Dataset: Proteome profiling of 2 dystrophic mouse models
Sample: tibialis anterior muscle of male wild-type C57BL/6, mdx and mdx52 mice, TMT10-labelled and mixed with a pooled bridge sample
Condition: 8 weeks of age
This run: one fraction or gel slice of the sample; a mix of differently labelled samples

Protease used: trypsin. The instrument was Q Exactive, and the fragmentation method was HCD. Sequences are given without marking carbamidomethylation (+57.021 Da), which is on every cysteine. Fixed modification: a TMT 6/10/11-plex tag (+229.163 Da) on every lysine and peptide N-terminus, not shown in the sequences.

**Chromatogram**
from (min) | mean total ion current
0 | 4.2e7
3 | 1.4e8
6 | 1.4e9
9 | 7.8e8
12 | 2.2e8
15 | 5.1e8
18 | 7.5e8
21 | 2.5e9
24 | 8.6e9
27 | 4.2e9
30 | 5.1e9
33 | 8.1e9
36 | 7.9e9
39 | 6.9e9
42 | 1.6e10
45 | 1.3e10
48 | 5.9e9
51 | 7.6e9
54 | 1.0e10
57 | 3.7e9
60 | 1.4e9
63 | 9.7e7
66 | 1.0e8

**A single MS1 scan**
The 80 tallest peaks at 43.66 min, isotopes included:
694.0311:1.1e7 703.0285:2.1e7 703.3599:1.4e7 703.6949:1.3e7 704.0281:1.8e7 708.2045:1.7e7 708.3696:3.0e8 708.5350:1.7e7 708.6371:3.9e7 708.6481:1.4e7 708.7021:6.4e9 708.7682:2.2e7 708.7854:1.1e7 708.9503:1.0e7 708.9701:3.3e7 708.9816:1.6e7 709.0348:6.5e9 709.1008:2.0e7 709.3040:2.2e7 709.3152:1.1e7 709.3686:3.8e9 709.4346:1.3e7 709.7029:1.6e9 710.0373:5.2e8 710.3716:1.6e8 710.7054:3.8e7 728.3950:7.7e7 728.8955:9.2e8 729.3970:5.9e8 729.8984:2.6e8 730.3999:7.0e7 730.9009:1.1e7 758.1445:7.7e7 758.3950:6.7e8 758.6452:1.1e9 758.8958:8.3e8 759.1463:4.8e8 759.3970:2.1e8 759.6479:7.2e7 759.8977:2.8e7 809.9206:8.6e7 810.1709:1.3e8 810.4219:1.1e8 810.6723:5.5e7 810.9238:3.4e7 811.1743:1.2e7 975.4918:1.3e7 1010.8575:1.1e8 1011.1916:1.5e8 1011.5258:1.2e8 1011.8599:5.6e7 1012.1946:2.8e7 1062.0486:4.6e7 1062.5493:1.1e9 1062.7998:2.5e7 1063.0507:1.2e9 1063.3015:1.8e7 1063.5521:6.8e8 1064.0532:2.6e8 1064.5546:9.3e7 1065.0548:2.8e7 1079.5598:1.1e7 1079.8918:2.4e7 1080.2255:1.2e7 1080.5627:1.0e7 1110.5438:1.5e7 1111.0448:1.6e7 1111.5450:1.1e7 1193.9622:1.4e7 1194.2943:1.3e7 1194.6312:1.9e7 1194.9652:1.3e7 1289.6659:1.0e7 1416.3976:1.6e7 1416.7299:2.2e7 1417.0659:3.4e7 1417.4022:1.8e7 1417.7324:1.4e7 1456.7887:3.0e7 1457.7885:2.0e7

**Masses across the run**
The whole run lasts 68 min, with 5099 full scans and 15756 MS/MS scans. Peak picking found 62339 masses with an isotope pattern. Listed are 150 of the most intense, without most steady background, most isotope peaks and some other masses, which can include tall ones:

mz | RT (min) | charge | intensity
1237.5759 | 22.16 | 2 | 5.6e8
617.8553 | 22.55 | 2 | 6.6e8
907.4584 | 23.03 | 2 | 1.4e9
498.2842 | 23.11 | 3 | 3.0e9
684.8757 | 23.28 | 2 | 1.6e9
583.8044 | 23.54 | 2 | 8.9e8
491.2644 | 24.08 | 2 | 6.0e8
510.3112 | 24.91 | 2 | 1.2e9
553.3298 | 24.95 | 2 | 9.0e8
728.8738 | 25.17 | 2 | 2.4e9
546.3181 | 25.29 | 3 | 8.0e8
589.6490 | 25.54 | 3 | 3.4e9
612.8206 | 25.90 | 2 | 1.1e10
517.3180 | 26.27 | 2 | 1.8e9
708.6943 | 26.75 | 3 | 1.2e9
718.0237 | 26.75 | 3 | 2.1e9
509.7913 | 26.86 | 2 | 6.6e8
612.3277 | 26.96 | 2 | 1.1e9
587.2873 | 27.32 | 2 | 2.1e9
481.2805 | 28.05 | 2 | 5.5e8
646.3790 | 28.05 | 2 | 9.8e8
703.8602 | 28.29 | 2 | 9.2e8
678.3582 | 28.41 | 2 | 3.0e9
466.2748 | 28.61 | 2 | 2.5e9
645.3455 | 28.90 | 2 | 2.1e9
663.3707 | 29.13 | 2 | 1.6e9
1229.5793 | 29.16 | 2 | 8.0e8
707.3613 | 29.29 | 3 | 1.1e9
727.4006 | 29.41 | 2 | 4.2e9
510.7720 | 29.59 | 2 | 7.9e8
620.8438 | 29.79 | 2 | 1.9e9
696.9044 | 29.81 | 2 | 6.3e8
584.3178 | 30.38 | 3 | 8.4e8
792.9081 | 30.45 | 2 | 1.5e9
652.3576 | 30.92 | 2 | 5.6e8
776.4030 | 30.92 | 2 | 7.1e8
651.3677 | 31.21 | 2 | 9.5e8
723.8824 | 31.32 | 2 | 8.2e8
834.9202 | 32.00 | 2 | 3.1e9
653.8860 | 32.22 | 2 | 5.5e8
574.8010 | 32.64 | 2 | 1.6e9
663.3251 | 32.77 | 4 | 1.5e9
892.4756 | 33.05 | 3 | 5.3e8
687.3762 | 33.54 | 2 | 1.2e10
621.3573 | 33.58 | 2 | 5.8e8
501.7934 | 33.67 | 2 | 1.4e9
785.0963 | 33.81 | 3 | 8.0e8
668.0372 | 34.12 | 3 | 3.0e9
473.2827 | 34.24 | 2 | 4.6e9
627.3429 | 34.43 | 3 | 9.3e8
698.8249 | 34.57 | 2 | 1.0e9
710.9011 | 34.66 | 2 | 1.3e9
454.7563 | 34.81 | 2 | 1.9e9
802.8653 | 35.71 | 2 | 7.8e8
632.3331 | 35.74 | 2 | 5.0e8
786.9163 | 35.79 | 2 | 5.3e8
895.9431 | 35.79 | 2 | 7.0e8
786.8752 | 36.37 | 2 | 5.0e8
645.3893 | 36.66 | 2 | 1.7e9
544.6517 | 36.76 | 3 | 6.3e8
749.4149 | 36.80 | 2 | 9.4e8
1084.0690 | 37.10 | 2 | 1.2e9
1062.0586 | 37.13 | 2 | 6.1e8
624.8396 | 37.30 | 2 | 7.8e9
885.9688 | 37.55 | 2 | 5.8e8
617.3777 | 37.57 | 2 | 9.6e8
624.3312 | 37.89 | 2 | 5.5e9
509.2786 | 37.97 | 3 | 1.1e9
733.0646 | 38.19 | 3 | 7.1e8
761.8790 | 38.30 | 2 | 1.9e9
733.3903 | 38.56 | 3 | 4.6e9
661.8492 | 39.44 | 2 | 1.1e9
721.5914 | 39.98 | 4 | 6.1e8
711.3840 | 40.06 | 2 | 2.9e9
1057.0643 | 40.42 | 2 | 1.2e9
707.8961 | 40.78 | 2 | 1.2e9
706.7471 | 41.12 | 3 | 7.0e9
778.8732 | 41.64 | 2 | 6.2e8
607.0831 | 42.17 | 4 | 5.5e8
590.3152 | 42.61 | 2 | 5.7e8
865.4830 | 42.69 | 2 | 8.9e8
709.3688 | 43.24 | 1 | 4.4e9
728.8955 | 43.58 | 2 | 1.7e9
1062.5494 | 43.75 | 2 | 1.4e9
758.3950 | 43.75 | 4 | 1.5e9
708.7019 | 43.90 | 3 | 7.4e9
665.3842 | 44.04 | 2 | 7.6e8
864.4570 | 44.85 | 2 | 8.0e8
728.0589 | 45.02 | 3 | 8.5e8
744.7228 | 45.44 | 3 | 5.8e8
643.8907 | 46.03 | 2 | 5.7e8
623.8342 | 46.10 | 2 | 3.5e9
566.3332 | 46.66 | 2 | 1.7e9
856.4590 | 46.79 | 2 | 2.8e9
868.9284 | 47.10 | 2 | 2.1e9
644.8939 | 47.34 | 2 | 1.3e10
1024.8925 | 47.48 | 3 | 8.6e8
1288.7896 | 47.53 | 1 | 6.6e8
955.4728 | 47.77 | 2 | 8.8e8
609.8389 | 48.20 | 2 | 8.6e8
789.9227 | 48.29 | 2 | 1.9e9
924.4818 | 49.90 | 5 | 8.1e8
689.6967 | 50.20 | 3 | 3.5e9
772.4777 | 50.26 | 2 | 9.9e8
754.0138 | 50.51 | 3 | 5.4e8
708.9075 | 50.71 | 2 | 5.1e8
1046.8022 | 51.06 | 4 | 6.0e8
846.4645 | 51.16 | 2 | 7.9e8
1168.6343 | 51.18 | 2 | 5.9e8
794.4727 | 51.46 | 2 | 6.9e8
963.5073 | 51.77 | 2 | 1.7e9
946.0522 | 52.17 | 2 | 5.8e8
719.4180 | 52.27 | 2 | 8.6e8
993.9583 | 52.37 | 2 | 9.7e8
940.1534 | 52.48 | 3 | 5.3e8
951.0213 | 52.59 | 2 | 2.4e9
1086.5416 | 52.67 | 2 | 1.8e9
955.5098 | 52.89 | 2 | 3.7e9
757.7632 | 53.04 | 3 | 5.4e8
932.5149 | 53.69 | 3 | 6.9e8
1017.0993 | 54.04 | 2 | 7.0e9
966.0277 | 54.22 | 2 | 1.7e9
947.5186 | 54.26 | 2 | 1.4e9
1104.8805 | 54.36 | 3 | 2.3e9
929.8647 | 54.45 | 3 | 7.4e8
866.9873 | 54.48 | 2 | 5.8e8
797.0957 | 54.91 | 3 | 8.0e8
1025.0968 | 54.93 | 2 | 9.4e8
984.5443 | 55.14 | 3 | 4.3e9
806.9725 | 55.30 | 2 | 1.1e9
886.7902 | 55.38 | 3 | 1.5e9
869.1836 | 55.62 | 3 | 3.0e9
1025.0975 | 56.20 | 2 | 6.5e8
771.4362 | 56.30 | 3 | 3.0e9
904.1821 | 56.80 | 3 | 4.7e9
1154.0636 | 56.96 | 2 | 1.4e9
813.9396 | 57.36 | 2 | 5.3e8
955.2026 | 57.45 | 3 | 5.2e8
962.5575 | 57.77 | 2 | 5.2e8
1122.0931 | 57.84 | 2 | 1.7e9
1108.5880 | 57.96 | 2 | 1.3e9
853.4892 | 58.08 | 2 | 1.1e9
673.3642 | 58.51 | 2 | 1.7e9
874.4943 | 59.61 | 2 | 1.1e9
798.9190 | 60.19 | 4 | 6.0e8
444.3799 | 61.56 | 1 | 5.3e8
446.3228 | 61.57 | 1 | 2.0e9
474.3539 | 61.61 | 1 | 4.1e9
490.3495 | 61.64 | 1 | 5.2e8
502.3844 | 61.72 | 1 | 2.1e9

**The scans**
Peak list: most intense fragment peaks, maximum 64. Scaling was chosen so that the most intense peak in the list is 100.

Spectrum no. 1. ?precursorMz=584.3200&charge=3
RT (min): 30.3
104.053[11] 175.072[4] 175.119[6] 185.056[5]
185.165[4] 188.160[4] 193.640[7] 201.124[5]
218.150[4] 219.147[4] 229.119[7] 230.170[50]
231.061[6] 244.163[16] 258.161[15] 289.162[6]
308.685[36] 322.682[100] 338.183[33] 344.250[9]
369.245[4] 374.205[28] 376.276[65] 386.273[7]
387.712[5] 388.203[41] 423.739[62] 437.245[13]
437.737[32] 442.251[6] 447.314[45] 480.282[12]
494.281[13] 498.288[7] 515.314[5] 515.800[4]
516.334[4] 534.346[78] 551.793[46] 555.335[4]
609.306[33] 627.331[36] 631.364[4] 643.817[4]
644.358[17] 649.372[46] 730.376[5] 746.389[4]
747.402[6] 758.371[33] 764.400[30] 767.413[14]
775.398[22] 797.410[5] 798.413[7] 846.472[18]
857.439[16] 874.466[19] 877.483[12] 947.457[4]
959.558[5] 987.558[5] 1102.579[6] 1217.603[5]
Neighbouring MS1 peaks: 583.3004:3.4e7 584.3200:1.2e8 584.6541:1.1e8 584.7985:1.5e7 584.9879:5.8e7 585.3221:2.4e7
Matches:
#1 REEMVLDDSAK: 99%
From: Sarcoplasmic/endoplasmic reticulum calcium ATPase 1 (Atp2a1, Q8R429)
Peak identities: b3 2+ (322.68) | y3 (534.35) | y1 (376.28) | intact tag (230.17) | b7 2+ (551.79) | y4 (649.37) | y2 (447.31) | b4 2+ (388.20) | b3-NH3 (627.33) | b8 2+ (609.31) | b4-NH3 (758.37) | b5 2+ (437.74) | y5 (764.40) | b4 (775.40) | b5 (874.47) | a5 (846.47) | b3 (644.36) | b5-NH3 (857.44) | b2 2+ (258.16) | b6 2+ (494.28) | y6 (877.48) | immonium M (104.05) | b1 2+ (193.64) | int LD (229.12) | b2-NH3 (498.29) | b1 (386.27) | a4 (747.40) | int DD (231.06) | b7 (1102.58) | b8 (1217.60) | b2 (515.31) | int LD-CO (201.12) | b6 (987.56) | a6 (959.56) | b9-H2O 2+ (643.82) | y4-H2O (631.36) | y5-H2O (746.39) | y3-H2O (516.33)

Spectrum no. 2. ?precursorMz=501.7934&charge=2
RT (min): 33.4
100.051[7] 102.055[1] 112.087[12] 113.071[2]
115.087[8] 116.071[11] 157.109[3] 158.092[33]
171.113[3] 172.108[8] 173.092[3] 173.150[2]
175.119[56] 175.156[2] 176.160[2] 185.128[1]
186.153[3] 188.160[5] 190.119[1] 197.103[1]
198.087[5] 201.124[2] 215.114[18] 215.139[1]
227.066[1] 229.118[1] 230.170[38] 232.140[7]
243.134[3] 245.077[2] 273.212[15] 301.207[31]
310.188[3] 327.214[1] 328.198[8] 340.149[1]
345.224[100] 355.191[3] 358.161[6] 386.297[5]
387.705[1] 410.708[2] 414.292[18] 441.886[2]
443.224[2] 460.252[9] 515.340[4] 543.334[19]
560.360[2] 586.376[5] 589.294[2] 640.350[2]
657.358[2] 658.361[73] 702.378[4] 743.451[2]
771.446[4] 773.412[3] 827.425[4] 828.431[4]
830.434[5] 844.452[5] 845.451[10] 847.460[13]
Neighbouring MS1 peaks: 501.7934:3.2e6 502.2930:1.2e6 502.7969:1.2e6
Matches:
#1 ALEDLGR: 99%
From: Long-chain-fatty-acid--CoA ligase 1 (Acsl1, P41216)
Peak identities: y3 (345.22) | b4 (658.36) | y1 (175.12) | intact tag (230.17) | y1-NH3 (158.09) | b1 (301.21) | b3 (543.33) | y2-NH3 (215.11) | b2 (414.29) | a1 (273.21) | immonium R-NH3 (112.09) | y4 (460.25) | y3-NH3 (328.20) | y2 (232.14) | int LED (358.16) | a2 (386.30) | a3 (515.34) | y6 (702.38) | b5 (771.45) | y1-H2O (157.11) | int LG (171.11) | int LE (243.13) | y4-NH3 (443.22) | int DL-CO (201.12) | int ED (245.08) | b4-H2O (640.35) | y5 (589.29) | a5 (743.45) | y3-H2O (327.21) | immonium E (102.06) | int DL (229.12) | int ED-H2O (227.07) | int LED-H2O (340.15) | int LE-CO (215.14)

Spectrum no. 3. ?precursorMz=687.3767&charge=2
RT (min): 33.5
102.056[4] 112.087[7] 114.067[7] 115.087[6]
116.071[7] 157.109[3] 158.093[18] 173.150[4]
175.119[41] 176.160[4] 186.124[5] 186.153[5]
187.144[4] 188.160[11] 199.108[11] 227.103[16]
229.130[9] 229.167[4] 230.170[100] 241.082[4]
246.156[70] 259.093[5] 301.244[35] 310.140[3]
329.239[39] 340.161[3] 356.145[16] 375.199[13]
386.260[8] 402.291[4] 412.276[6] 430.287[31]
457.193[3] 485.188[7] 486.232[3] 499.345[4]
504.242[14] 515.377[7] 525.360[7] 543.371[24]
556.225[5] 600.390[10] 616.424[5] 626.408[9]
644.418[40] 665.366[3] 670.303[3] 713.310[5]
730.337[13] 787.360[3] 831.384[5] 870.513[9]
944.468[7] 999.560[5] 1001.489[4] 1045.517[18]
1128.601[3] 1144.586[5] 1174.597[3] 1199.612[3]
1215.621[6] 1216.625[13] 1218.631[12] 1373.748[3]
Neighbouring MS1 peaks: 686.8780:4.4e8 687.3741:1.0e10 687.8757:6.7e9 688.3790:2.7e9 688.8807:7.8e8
Matches:
#1 VTLTPEEEAR: 99%
From: L-lactate dehydrogenase A chain (Ldha, P06151)
Peak identities: intact tag (230.17) | y2 (246.16) | y1 (175.12) | b4 (644.42) | b1 (329.24) | a1 (301.24) | b2 (430.29) | b3 (543.37) | y9 (1045.52) | y1-NH3 (158.09) | int PEE (356.15) | int PE (227.10) | y4 (504.24) | y3 (375.20) | y6 (730.34) | int TP (199.11) | y2-NH3 (229.13) | b4-H2O (626.41) | b6 (870.51) | y8 (944.47) | a3 (515.38) | int PEEE (485.19) | immonium R-NH3 (112.09) | b3-H2O (525.36) | b2-H2O (412.28) | y6-NH3 (713.31) | a4 (616.42) | b7 (999.56) | y7 (831.38) | int PEEEA (556.23) | int EE (259.09) | immonium E (102.06) | int EE-H2O (241.08) | a2 (402.29) | p (1373.75) | int TPEE (457.19) | y1-H2O (157.11) | b8 (1128.60) | y4-H2O (486.23)

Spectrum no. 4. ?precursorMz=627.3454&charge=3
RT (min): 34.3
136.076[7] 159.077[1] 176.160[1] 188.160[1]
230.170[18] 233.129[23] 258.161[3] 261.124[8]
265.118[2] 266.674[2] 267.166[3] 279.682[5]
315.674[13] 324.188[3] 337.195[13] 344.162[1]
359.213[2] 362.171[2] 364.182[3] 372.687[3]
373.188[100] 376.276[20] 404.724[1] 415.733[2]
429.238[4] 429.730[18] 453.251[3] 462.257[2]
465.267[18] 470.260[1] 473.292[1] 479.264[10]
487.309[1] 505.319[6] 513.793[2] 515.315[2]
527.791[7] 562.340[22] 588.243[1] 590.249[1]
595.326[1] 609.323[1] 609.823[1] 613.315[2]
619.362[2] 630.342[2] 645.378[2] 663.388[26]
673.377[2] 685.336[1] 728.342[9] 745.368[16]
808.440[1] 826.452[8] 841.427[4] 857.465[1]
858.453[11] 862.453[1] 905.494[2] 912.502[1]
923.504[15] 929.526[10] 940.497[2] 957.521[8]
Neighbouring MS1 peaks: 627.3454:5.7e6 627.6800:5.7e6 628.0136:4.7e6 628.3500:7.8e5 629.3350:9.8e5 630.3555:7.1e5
Matches:
#1 ERDDLVPYTGEK: 95%
From: Tropomodulin-4 (Tmod4, Q9JLH8)
Peak identities: b4 2+ (373.19) | y4 (663.39) | int PY-CO (233.13) | y3 (562.34) | y1 (376.28) | b5 2+ (429.73) | intact tag (230.17) | b4 (745.37) | y6 (923.50) | b3 2+ (315.67) | b5 (858.45) | b6 2+ (479.26) | a6 (929.53) | b4-NH3 (728.34) | y5 (826.45) | b6 (957.52) | int PY (261.12) | b7 2+ (527.79) | immonium Y (136.08) | y2 (505.32) | b5-NH3 (841.43) | b4-H2O 2+ (364.18) | b2 2+ (258.16) | y6-H2O 2+ (453.25) | int PYT (362.17) | b1 (359.21) | b3-NH3 (613.32) | b6-NH3 (940.50) | y4-H2O (645.38) | b3 (630.34) | int YT (265.12) | b2 (515.32) | y6 2+ (462.26) | y6-H2O (905.49) | b8 2+ iso1 (609.82) | y5-H2O (808.44) | y5-H2O 2+ (404.72) | y2-H2O (487.31) | b8 2+ (609.32) | int TG (159.08) | int PYT-H2O (344.16) | b6-H2O 2+ (470.26)

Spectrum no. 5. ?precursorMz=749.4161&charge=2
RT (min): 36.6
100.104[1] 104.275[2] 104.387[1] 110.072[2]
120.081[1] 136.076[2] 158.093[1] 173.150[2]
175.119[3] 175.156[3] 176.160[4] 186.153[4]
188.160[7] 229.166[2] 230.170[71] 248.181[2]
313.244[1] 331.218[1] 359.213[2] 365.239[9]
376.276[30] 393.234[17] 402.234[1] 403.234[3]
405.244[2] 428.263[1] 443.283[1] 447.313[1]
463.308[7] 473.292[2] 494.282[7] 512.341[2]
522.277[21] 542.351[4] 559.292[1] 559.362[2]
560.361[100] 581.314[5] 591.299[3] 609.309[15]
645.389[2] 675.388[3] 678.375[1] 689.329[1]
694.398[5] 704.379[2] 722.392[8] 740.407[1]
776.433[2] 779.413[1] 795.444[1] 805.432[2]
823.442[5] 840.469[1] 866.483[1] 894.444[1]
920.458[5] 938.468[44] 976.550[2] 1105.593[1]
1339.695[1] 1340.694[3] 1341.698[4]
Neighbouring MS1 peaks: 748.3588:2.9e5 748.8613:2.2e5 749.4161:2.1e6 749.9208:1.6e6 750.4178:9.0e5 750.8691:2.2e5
Matches:
#1 YESLTDPSK: 99%
From: Heat shock protein HSP 90-beta (Hsp90ab1, P11499) (or a close relative)
Peak identities: y3 (560.36) | intact tag (230.17) | b6 (938.47) | y1 (376.28) | b2 (522.28) | b1 (393.23) | b3 (609.31) | a1 (365.24) | b4 (722.39) | y2 (463.31) | a2 (494.28) | b6-H2O (920.46) | b5 (823.44) | a3 (581.31) | a4 (694.40) | y3-H2O (542.35) | b3-H2O (591.30) | y4 (675.39) | y5 (776.43) | b4-H2O (704.38) | immonium Y (136.08) | y7 (976.55) | b5-H2O (805.43) | p-H2O 2+ (740.41) | a5 (795.44) | y8 (1105.59)

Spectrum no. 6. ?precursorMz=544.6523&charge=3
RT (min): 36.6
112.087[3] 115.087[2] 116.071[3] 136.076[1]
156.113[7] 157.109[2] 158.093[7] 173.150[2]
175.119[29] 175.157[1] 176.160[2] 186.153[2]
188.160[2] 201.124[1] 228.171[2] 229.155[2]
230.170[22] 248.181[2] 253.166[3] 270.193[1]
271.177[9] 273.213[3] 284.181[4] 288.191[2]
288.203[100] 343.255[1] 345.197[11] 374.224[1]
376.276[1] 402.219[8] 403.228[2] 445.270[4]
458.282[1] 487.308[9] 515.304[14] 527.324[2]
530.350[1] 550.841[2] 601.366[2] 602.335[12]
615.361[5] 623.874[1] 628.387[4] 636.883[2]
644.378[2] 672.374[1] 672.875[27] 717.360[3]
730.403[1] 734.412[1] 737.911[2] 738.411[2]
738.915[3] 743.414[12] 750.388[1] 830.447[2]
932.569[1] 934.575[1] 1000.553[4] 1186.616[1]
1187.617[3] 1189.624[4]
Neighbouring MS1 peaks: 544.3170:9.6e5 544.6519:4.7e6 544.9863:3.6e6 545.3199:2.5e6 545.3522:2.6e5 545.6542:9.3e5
Matches:
#1 DGIIDKEDLR: 99%
From: Myosin regulatory light chain 11 (Myl11, P97457)
Peak identities: y2 (288.20) | y1 (175.12) | b8 2+ (672.88) | intact tag (230.17) | b3 (515.30) | int DKE (602.34) | b5 (743.41) | b1 (345.20) | y2-NH3 (271.18) | a3 (487.31) | b2 (402.22) | y1-NH3 (158.09) | b7 2+ (615.36) | b4 (628.39) | y5 2+ (445.27) | int DKED (717.36) | immonium R-NH3 (112.09) | b6 2+ (550.84) | y3 (403.23) | y9 2+ (644.38) | y1-H2O (157.11) | y2-H2O (270.19) | a2 (374.22)

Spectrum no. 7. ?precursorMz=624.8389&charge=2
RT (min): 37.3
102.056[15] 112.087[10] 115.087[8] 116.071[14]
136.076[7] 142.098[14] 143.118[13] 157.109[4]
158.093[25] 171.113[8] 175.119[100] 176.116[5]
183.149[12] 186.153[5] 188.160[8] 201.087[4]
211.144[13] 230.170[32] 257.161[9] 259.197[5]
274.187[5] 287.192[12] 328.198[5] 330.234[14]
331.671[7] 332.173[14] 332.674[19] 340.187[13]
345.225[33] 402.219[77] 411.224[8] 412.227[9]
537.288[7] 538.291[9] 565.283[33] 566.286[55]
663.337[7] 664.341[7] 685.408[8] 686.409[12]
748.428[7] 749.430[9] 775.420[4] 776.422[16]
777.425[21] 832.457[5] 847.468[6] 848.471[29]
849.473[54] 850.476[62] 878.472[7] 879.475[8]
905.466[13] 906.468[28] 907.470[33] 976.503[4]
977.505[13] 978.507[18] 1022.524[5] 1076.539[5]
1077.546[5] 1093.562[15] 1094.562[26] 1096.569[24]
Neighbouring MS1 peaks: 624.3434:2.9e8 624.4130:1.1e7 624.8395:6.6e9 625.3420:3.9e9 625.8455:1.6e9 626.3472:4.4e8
Matches:
#1 GDYPLEAVR: 90%
From: Pyruvate kinase PKM (Pkm, P52480)
Peak identities: y1 (175.12) | b2 (402.22) | y3 (345.23) | b3 (565.28) | intact tag (230.17) | y1-NH3 (158.09) | immonium E (102.06) | int PLE (340.19) | b1 (287.19) | immonium R-NH3 (112.09) | y2-NH3 (257.16) | int PLEA (411.22) | immonium Y (136.08) | a3 (537.29) | y7 (847.47) | a1 (259.20) | y2 (274.19) | y3-NH3 (328.20) | b5 (775.42) | y1-H2O (157.11)

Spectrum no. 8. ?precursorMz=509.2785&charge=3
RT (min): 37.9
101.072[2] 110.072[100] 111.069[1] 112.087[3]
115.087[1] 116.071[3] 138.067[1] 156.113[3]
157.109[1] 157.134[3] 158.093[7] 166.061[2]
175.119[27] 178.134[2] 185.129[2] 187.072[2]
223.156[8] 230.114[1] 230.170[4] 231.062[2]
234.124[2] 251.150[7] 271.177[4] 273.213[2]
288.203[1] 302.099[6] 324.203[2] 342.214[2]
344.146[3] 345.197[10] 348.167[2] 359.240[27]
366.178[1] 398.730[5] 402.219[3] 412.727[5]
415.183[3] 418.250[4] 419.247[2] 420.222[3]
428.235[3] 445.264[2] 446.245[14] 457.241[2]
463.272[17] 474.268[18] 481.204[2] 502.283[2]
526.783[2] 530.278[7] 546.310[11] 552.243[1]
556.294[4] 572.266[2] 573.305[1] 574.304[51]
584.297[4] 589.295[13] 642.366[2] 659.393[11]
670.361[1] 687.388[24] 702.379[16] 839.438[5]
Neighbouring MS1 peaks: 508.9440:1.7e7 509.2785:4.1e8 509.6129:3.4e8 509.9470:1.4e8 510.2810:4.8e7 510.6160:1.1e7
Matches:
#1 DTQLHLDDALR: 99%
From: Myosin-4 (Myh4, Q5SX39) (or a close relative)
Peak identities: immonium H (110.07) | b3 (574.30) | y1 (175.12) | y3 (359.24) | b4 (687.39) | y4 (474.27) | y6 (702.38) | b2 (446.25) | y5 (589.30) | a3 (546.31) | a4 (659.39) | b1 (345.20) | int LH-CO (223.16) | y1-NH3 (158.09) | int LH (251.15) | int DDA (302.10) | b5 2+ (412.73) | y7 (839.44) | b3-H2O (556.29) | b8 2+ (584.30) | y2-NH3 (271.18) | a2 (418.25) | intact tag (230.17) | int LDDA (415.18) | int LDD (344.15) | b2-H2O (428.24) | y7 2+ (420.22) | int AL-CO (157.13) | immonium R-NH3 (112.09) | int HLDD (481.20) | int DD (231.06) | int AL (185.13) | b7 2+ (526.78) | y3-NH3 (342.21) | y5-NH3 (572.27) | immonium Q (101.07) | y4-NH3 (457.24) | int DA (187.07) | y1-H2O (157.11) | y2 (288.20) | int TQ (230.11) | int HLD (366.18) | b4-NH3 (670.36)

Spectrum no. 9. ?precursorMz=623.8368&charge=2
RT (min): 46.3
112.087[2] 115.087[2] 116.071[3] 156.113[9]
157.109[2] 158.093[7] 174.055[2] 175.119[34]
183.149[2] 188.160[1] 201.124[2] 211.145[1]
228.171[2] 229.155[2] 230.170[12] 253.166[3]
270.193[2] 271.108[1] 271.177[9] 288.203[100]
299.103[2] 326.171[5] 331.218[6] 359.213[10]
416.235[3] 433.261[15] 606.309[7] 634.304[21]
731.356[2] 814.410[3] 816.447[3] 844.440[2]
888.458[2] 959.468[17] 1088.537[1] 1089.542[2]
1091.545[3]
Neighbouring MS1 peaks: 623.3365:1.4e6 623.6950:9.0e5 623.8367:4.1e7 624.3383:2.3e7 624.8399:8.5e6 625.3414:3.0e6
Matches:
#1 EGW[Dioxidation]PLDIR: 90%
From: Aconitate hydratase, mitochondrial (Aco2, Q99KI0)
Peak identities: y2 (288.20) | y1 (175.12) | b3 (634.30) | b6 (959.47) | intact tag (230.17) | b1 (359.21) | y2-NH3 (271.18) | a3 (606.31) | y1-NH3 (158.09) | a1 (331.22) | int PLD (326.17) | a5 (816.45) | y6-NH3 (814.41) | b2 (416.24) | b5 (844.44) | immonium R-NH3 (112.09) | b4 (731.36) | y1-H2O (157.11) | int PL-CO (183.15) | y2-H2O (270.19) | y7 (888.46) | int PL (211.15)

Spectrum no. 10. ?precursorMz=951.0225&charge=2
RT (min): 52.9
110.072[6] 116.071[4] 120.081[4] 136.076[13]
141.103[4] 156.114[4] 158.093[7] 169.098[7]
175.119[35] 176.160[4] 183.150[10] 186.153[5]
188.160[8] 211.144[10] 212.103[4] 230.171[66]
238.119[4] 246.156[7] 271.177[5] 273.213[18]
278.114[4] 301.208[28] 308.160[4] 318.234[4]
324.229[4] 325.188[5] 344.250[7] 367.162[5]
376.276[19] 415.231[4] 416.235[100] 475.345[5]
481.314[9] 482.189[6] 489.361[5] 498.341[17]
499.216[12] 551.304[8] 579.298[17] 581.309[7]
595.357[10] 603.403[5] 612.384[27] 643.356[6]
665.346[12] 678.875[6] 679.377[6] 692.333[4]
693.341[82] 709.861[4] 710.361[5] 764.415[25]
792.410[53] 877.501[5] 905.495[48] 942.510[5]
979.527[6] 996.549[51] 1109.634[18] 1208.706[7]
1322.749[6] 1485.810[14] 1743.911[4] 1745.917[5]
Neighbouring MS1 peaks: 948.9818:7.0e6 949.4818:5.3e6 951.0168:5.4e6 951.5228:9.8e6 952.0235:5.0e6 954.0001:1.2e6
Matches:
#1 ADYNVLPASENPLLR: 99%
From: Nebulin (Neb, A0A571BF58)
Peak identities: b2 (416.24) | b4 (693.34) | intact tag (230.17) | b5 (792.41) | y9 (996.55) | b6 (905.50) | y1 (175.12) | b1 (301.21) | y5 (612.38) | a5 (764.42) | a1 (273.21) | y10 (1109.63) | b3 (579.30) | y4 (498.34) | y13 (1485.81) | immonium Y (136.08) | a4 (665.35) | int PASEN (499.22) | y5-NH3 (595.36) | int LP (211.14) | int LP-CO (183.15) | y4-NH3 (481.31) | a3 (551.30) | int PA (169.10) | y1-NH3 (158.09) | y11 (1208.71) | y12 (1322.75) | y9-NH3 (979.53) | y2-NH3 (271.18) | a6 (877.50) | int NPL (325.19) | p-NH3 2+ (942.51) | int YN (278.11) | int PLL (324.23) | int PA-CO (141.10) | int NP (212.10)

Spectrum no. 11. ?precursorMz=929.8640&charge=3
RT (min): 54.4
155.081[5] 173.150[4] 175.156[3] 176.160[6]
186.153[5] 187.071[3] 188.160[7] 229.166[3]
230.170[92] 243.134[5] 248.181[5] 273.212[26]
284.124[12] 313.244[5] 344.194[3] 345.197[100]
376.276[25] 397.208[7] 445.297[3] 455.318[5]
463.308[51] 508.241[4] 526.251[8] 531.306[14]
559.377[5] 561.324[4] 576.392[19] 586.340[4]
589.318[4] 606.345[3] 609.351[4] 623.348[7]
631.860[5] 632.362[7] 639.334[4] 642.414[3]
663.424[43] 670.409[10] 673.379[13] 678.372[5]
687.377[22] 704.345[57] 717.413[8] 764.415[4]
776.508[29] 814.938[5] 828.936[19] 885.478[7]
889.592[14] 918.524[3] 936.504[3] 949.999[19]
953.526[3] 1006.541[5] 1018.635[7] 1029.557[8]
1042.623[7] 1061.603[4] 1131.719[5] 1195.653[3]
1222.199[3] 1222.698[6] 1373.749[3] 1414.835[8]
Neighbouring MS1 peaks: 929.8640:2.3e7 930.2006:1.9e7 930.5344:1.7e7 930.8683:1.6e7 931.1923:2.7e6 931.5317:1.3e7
Matches:
#1 DPFDKPSQPGELEILSISK: 99%
From: Titin (Ttn, A2ASS6)
Peak identities: b1 (345.20) | intact tag (230.17) | b4 (704.35) | y2 (463.31) | y4 (663.42) | y5 (776.51) | y1 (376.28) | b8 2+ (687.38) | b11 2+ (828.94) | b13 2+ (950.00) | y3 (576.39) | y6 (889.59) | b5 2+ (531.31) | int PGE (284.12) | int KPSQ (670.41) | y11 (1414.84) | int PFDK (717.41) | int PGELE (526.25) | b7 2+ (623.35) | y7 (1018.64) | b12 2+ (885.48) | int PGEL (397.21) | y15 2+ (1042.62) | y18 2+ iso1 (1222.70) | int KP (455.32) | int EL (243.13) | b14 2+ (1006.54) | b8-H2O 2+ (678.37) | y8 (1131.72) | int PG (155.08) | b3 (589.32) | b5 (1061.60) | b10 2+ (764.42) | int PGELEI (639.33) | a3 (561.32) | int GE (187.07) | y18 2+ (1222.20) | b8 (1373.75) | y6 2+ (445.30)

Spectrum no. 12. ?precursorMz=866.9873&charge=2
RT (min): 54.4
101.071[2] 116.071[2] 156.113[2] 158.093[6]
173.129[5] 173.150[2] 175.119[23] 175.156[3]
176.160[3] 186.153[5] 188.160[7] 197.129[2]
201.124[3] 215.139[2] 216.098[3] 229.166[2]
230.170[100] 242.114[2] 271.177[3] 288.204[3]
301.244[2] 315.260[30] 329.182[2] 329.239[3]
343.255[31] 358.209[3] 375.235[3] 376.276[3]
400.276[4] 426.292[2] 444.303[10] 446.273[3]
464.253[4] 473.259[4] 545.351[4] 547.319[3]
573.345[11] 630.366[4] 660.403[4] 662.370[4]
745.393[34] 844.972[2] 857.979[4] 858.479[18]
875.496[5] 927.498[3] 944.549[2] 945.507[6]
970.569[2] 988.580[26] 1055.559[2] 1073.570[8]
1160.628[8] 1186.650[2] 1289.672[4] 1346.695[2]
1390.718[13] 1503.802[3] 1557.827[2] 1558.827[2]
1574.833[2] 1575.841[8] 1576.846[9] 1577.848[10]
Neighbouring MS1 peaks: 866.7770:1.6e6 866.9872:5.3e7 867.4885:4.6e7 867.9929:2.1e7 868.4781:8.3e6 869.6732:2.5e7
Matches:
#1 ITEGDLSQLTASIR: 99%
From: Filamin-C (Flnc, Q8VHX6)
Peak identities: intact tag (230.17) | b5 (745.39) | b1 (343.26) | a1 (315.26) | y9 (988.58) | y1 (175.12) | b6 (858.48) | y13 (1390.72) | b3 (573.35) | b2 (444.30) | y11 (1160.63) | b8 (1073.57) | b7 (945.51) | y1-NH3 (158.09) | y8 (875.50) | int LS-CO (173.13) | a3 (545.35) | b4 (630.37) | y12 (1289.67) | p-H2O 2+ (857.98) | y6 (660.40) | y4 (446.27) | y3 (375.24) | int SQ (216.10) | y3-NH3 (358.21) | y5 (547.32) | y2 (288.20) | int LS (201.12) | y2-NH3 (271.18) | b7-H2O (927.50) | b8-H2O (1055.56) | b2-H2O (426.29) | immonium Q (101.07) | b9 (1186.65) | int LT-H2O (197.13) | int LT (215.14) | int LSQ (329.18) | y9-H2O (970.57)

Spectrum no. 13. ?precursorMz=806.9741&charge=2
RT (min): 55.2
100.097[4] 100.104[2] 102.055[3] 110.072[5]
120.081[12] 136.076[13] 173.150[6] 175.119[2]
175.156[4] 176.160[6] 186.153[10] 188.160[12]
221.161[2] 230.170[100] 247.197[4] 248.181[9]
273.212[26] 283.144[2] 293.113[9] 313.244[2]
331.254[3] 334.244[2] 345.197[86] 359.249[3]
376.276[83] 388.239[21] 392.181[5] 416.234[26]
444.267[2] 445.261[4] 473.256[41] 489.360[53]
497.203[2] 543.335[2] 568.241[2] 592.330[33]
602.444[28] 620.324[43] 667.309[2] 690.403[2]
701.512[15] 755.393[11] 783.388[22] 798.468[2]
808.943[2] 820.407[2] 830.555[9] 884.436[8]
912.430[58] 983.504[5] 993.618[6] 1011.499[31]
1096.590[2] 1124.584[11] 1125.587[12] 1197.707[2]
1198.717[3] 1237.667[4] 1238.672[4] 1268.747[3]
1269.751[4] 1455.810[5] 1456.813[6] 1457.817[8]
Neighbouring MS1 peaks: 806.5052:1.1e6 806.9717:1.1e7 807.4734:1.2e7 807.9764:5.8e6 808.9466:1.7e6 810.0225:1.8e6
Matches:
#1 DAGFYEVILK: 99%
From: Myomesin-1 (Myom1, Q62234)
Peak identities: intact tag (230.17) | b1 (345.20) | y1 (376.28) | b6 (912.43) | y2 (489.36) | b4 (620.32) | b3 (473.26) | a4 (592.33) | b7 (1011.50) | y3 (602.44) | b2 (416.23) | b5 (783.39) | a2 (388.24) | y4 (701.51) | immonium Y (136.08) | b8 iso1 (1125.59) | immonium F (120.08) | b8 (1124.58) | a5 (755.39) | int YE (293.11) | y5 (830.56) | a6 (884.44) | y6 (993.62) | a7 (983.50) | int YEV (392.18) | y9 iso1 (1269.75) | b9 iso1 (1238.67) | a3 (445.26) | b9 (1237.67) | y1-NH3 (359.25) | y9 (1268.75) | immonium E (102.06) | y8 iso1 (1198.72) | y8 (1197.71) | int GFYE (497.20) | a8 (1096.59)

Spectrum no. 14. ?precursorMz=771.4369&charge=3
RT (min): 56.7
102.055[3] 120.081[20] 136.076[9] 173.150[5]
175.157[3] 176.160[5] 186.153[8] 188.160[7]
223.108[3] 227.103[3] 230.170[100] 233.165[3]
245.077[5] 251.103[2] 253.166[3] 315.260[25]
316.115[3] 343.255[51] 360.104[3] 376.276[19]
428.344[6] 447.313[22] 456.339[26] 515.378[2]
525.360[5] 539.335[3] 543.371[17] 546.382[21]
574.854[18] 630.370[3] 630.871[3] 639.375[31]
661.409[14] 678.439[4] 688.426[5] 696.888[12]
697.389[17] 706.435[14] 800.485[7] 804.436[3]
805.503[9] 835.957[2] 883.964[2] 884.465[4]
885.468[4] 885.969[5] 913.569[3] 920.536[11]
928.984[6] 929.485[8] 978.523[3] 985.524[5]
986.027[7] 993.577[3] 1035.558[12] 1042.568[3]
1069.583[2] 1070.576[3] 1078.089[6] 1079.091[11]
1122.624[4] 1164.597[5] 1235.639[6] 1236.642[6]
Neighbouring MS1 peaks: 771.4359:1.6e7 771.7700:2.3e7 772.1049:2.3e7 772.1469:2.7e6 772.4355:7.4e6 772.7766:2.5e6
Matches:
#1 LLSYVDDEAFIRDVAK: 99%
From: Glycogen phosphorylase, muscle form (Pygm, Q9WUB3)
Peak identities: intact tag (230.17) | b1 (343.26) | y9 2+ (639.38) | b2 (456.34) | a1 (315.26) | y2 (447.31) | y3 (546.38) | immonium F (120.08) | y1 (376.28) | y8 2+ (574.85) | b3 (543.37) | y10 2+ iso1 (697.39) | b4 (706.44) | y4 (661.41) | b7 (1035.56) | y10 2+ (696.89) | b6 (920.54) | immonium Y (136.08) | b5 (805.50) | y14 2+ iso1 (929.49) | y5-NH3 (800.49) | y15 2+ iso1 (986.03) | b9 iso1 (1236.64) | y14 2+ (928.98) | b9 (1235.64) | a2 (428.34) | int DE (245.08) | b3-H2O (525.36) | y13 2+ iso1 (885.97) | b4-H2O (688.43) | b8 (1164.60) | y15 2+ (985.52) | a4 (678.44) | y13 2+ (885.47) | b13 2+ iso1 (884.47) | int SY-CO (223.11) | immonium E (102.06) | int DEA (316.12) | y7 2+ (539.34) | int DDE (360.10) | y6-NH3 (913.57) | y9-H2O 2+ iso1 (630.87) | y9-H2O 2+ (630.37) | b13 2+ (883.96) | a3 (515.38) | int SY (251.10)

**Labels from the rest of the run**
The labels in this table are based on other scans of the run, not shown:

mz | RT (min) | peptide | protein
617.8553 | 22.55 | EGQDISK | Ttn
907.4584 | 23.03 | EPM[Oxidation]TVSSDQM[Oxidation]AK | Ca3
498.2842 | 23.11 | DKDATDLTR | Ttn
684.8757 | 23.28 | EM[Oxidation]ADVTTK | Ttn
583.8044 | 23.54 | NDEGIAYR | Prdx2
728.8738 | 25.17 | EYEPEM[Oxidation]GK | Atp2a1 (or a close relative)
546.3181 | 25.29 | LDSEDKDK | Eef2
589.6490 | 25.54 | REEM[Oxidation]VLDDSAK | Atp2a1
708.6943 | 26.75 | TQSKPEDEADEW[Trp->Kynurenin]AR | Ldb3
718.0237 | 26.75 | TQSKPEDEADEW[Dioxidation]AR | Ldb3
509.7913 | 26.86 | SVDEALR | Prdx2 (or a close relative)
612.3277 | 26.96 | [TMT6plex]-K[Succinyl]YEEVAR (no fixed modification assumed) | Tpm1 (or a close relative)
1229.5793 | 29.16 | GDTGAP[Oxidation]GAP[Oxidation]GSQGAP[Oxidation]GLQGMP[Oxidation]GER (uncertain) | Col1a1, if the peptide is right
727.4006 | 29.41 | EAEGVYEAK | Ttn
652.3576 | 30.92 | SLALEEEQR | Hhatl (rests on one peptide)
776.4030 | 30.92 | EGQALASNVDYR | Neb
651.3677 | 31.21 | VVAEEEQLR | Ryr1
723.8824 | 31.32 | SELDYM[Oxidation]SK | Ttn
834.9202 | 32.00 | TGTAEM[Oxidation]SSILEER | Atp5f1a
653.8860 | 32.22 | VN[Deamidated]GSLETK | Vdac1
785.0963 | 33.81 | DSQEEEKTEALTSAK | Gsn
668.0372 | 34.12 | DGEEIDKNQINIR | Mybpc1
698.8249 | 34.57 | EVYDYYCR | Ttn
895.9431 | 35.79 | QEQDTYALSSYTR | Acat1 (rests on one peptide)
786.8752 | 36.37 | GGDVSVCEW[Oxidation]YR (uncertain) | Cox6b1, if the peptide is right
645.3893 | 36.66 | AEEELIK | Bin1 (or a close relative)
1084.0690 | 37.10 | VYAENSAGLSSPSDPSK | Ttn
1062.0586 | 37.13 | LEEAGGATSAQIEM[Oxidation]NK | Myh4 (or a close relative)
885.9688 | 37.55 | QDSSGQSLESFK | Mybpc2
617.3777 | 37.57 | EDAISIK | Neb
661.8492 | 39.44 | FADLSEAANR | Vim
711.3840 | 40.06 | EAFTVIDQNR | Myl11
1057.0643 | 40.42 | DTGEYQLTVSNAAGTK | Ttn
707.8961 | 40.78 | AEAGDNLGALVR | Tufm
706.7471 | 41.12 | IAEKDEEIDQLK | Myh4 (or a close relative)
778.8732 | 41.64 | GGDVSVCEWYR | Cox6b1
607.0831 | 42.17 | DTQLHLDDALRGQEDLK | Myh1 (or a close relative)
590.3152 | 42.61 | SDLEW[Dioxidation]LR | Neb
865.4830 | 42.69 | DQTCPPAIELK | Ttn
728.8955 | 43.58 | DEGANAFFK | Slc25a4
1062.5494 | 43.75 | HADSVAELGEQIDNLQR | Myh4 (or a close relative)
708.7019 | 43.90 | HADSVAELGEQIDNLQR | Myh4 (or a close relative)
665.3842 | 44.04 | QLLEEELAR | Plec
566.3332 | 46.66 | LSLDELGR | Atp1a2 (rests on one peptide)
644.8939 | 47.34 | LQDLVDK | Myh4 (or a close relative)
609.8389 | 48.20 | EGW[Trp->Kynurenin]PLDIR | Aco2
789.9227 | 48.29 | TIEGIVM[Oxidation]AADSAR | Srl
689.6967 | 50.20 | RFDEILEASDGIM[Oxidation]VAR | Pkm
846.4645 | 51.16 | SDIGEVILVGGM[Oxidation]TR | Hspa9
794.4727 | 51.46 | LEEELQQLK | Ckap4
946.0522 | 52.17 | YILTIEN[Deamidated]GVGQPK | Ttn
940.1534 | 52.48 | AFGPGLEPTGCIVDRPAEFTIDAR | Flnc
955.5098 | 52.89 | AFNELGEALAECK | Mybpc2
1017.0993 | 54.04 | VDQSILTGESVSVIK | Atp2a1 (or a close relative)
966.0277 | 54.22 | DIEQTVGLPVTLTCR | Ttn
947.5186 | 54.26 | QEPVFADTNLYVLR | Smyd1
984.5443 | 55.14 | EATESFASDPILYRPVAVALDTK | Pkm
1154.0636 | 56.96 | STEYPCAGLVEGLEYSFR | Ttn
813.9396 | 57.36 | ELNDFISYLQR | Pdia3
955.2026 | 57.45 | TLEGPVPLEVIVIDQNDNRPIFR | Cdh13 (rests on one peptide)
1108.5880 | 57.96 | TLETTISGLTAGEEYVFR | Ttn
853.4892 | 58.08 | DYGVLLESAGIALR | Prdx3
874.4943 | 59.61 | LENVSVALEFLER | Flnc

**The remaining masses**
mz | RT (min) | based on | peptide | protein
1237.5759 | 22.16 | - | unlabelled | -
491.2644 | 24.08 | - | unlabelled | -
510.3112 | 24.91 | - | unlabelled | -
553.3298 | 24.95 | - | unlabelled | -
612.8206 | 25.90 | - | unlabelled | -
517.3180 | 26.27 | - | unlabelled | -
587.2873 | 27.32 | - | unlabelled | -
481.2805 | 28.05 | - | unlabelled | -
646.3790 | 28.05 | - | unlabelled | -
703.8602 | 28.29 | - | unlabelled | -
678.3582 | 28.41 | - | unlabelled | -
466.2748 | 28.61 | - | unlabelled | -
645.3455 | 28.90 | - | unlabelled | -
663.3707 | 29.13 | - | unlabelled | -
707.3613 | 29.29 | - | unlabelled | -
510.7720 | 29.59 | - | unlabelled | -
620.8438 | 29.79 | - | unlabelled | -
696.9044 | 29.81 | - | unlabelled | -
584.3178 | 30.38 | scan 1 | REEMVLDDSAK | Atp2a1
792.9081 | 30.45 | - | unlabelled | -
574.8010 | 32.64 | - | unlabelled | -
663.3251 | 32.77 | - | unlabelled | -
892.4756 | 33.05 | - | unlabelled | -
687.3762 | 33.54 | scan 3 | VTLTPEEEAR | Ldha
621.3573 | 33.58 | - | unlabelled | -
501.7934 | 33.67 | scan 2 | ALEDLGR | Acsl1
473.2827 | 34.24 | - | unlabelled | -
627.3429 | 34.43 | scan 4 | ERDDLVPYTGEK | Tmod4
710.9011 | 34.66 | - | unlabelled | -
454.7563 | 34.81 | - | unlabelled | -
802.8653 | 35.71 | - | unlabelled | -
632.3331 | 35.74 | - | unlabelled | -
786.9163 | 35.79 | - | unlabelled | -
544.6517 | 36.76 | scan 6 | DGIIDKEDLR | Myl11
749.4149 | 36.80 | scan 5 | YESLTDPSK | Hsp90ab1 (or a close relative)
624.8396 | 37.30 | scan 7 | GDYPLEAVR | Pkm
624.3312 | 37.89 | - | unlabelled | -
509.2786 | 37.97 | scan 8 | DTQLHLDDALR | Myh4 (or a close relative)
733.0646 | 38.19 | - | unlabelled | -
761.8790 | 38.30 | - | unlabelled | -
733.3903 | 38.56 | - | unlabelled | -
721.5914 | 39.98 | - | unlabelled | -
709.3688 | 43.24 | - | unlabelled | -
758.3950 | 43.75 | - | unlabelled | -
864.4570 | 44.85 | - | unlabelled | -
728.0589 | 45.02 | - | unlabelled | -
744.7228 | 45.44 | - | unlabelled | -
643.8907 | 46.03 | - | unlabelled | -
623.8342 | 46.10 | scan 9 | EGW[Dioxidation]PLDIR | Aco2
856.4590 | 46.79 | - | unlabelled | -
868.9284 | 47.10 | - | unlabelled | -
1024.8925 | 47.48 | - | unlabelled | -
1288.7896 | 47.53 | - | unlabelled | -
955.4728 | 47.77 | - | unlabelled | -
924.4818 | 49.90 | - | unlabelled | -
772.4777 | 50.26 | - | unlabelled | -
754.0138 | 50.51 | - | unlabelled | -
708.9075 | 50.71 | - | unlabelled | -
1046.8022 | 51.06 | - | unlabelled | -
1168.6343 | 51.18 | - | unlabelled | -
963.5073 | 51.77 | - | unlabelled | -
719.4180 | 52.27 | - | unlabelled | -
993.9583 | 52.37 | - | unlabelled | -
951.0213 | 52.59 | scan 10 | ADYNVLPASENPLLR | Neb
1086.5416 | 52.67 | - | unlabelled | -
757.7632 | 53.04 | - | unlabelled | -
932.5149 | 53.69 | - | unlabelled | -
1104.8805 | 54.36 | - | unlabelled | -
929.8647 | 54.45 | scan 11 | DPFDKPSQPGELEILSISK | Ttn
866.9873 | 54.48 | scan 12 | ITEGDLSQLTASIR | Flnc
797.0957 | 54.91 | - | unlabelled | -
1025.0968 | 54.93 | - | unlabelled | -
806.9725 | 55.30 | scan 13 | DAGFYEVILK | Myom1
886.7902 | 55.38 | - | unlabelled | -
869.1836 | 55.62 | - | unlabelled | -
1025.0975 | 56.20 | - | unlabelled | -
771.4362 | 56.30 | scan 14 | LLSYVDDEAFIRDVAK | Pygm
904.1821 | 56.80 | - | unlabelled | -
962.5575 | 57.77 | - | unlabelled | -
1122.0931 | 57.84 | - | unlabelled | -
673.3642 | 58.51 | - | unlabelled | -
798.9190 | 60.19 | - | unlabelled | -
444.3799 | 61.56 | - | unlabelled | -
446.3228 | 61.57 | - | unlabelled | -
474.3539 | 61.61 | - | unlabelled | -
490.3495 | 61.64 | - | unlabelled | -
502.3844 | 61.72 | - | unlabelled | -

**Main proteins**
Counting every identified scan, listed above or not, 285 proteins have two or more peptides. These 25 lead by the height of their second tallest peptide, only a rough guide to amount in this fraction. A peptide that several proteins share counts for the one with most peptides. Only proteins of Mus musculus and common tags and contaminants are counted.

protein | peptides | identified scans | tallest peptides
Myosin-4 (Myh4, Q5SX39) | 86 | 207 | 1.3e10 7.4e9 7.0e9
Pyruvate kinase PKM (Pkm, P52480) | 8 | 25 | 7.8e9 4.3e9 3.5e9
Sarcoplasmic/endoplasmic reticulum calcium ATPase 1 (Atp2a1, Q8R429) | 17 | 44 | 7.0e9 3.4e9 2.4e9
ATP synthase F(1) complex subunit alpha, mitochondrial (Atp5f1a, Q03265) | 10 | 22 | 6.9e9 3.1e9 6.8e7
Titin (Ttn, A2ASS6) | 192 | 249 | 4.2e9 3.0e9 1.8e9
Nebulin (Neb, A0A571BF58) | 52 | 62 | 2.4e9 9.6e8 7.1e8
Peroxiredoxin-2 (Prdx2, Q61171) | 3 | 5 | 8.9e8 6.6e8 4.3e6
Actin, alpha skeletal muscle (Acta1, P68134) | 13 | 15 | 7.9e8 6.4e8 5.4e8
Myosin regulatory light chain 11 (Myl11, P97457) | 13 | 28 | 2.9e9 6.3e8 2.1e8
Myosin-binding protein C, fast-type (Mybpc2, Q5XKE0) | 16 | 21 | 3.7e9 5.8e8 2.2e7
Filamin-C (Flnc, Q8VHX6) | 10 | 12 | 1.1e9 5.8e8 5.3e8
Glycogen phosphorylase, muscle form (Pygm, Q9WUB3) | 17 | 24 | 3.0e9 4.9e8 3.6e8
ADP/ATP translocase 1 (Slc25a4, P48962) | 3 | 10 | 1.7e9 4.3e8 5.2e6
Tropomyosin alpha-1 chain (Tpm1, P58771) | 27 | 36 | 1.1e9 3.9e8 3.6e8
Stress-70 protein, mitochondrial (Hspa9, P38647) | 3 | 5 | 7.9e8 3.0e8 3.5e6
Myosin light chain 1/3, skeletal muscle isoform (Myl1, P05977) | 8 | 15 | 3.9e8 2.9e8 2.7e8
Fructose-bisphosphate aldolase A (Aldoa, P05064) | 11 | 14 | 6.7e9 2.9e8 1.3e8
Myosin-9 (Myh9, Q8VDD5) | 4 | 5 | 3.5e8 2.5e8 3.2e7
Gelsolin (Gsn, P13020) | 2 | 4 | 8.0e8 2.4e8
Plectin (Plec, Q9QXS1) | 21 | 25 | 7.6e8 2.1e8 2.1e8
Albumin (Alb, P07724) | 11 | 13 | 2.6e8 2.0e8 7.9e7
Cytochrome c oxidase subunit 6B1 (Cox6b1, P56391) | 2 | 13 | 6.2e8 1.7e8
Elongation factor 2 (Eef2, P58252) | 6 | 10 | 8.0e8 1.7e8 7.2e7
Serine/threonine-protein phosphatase 2A 65 kDa regulatory subunit A alpha isoform (Ppp2r1a, Q76MZ3) | 3 | 4 | 1.9e8 1.7e8 8.4e6
Myosin-1 (Myh1, Q5SX40) | 25 | 36 | 5.5e8 1.6e8 6.8e7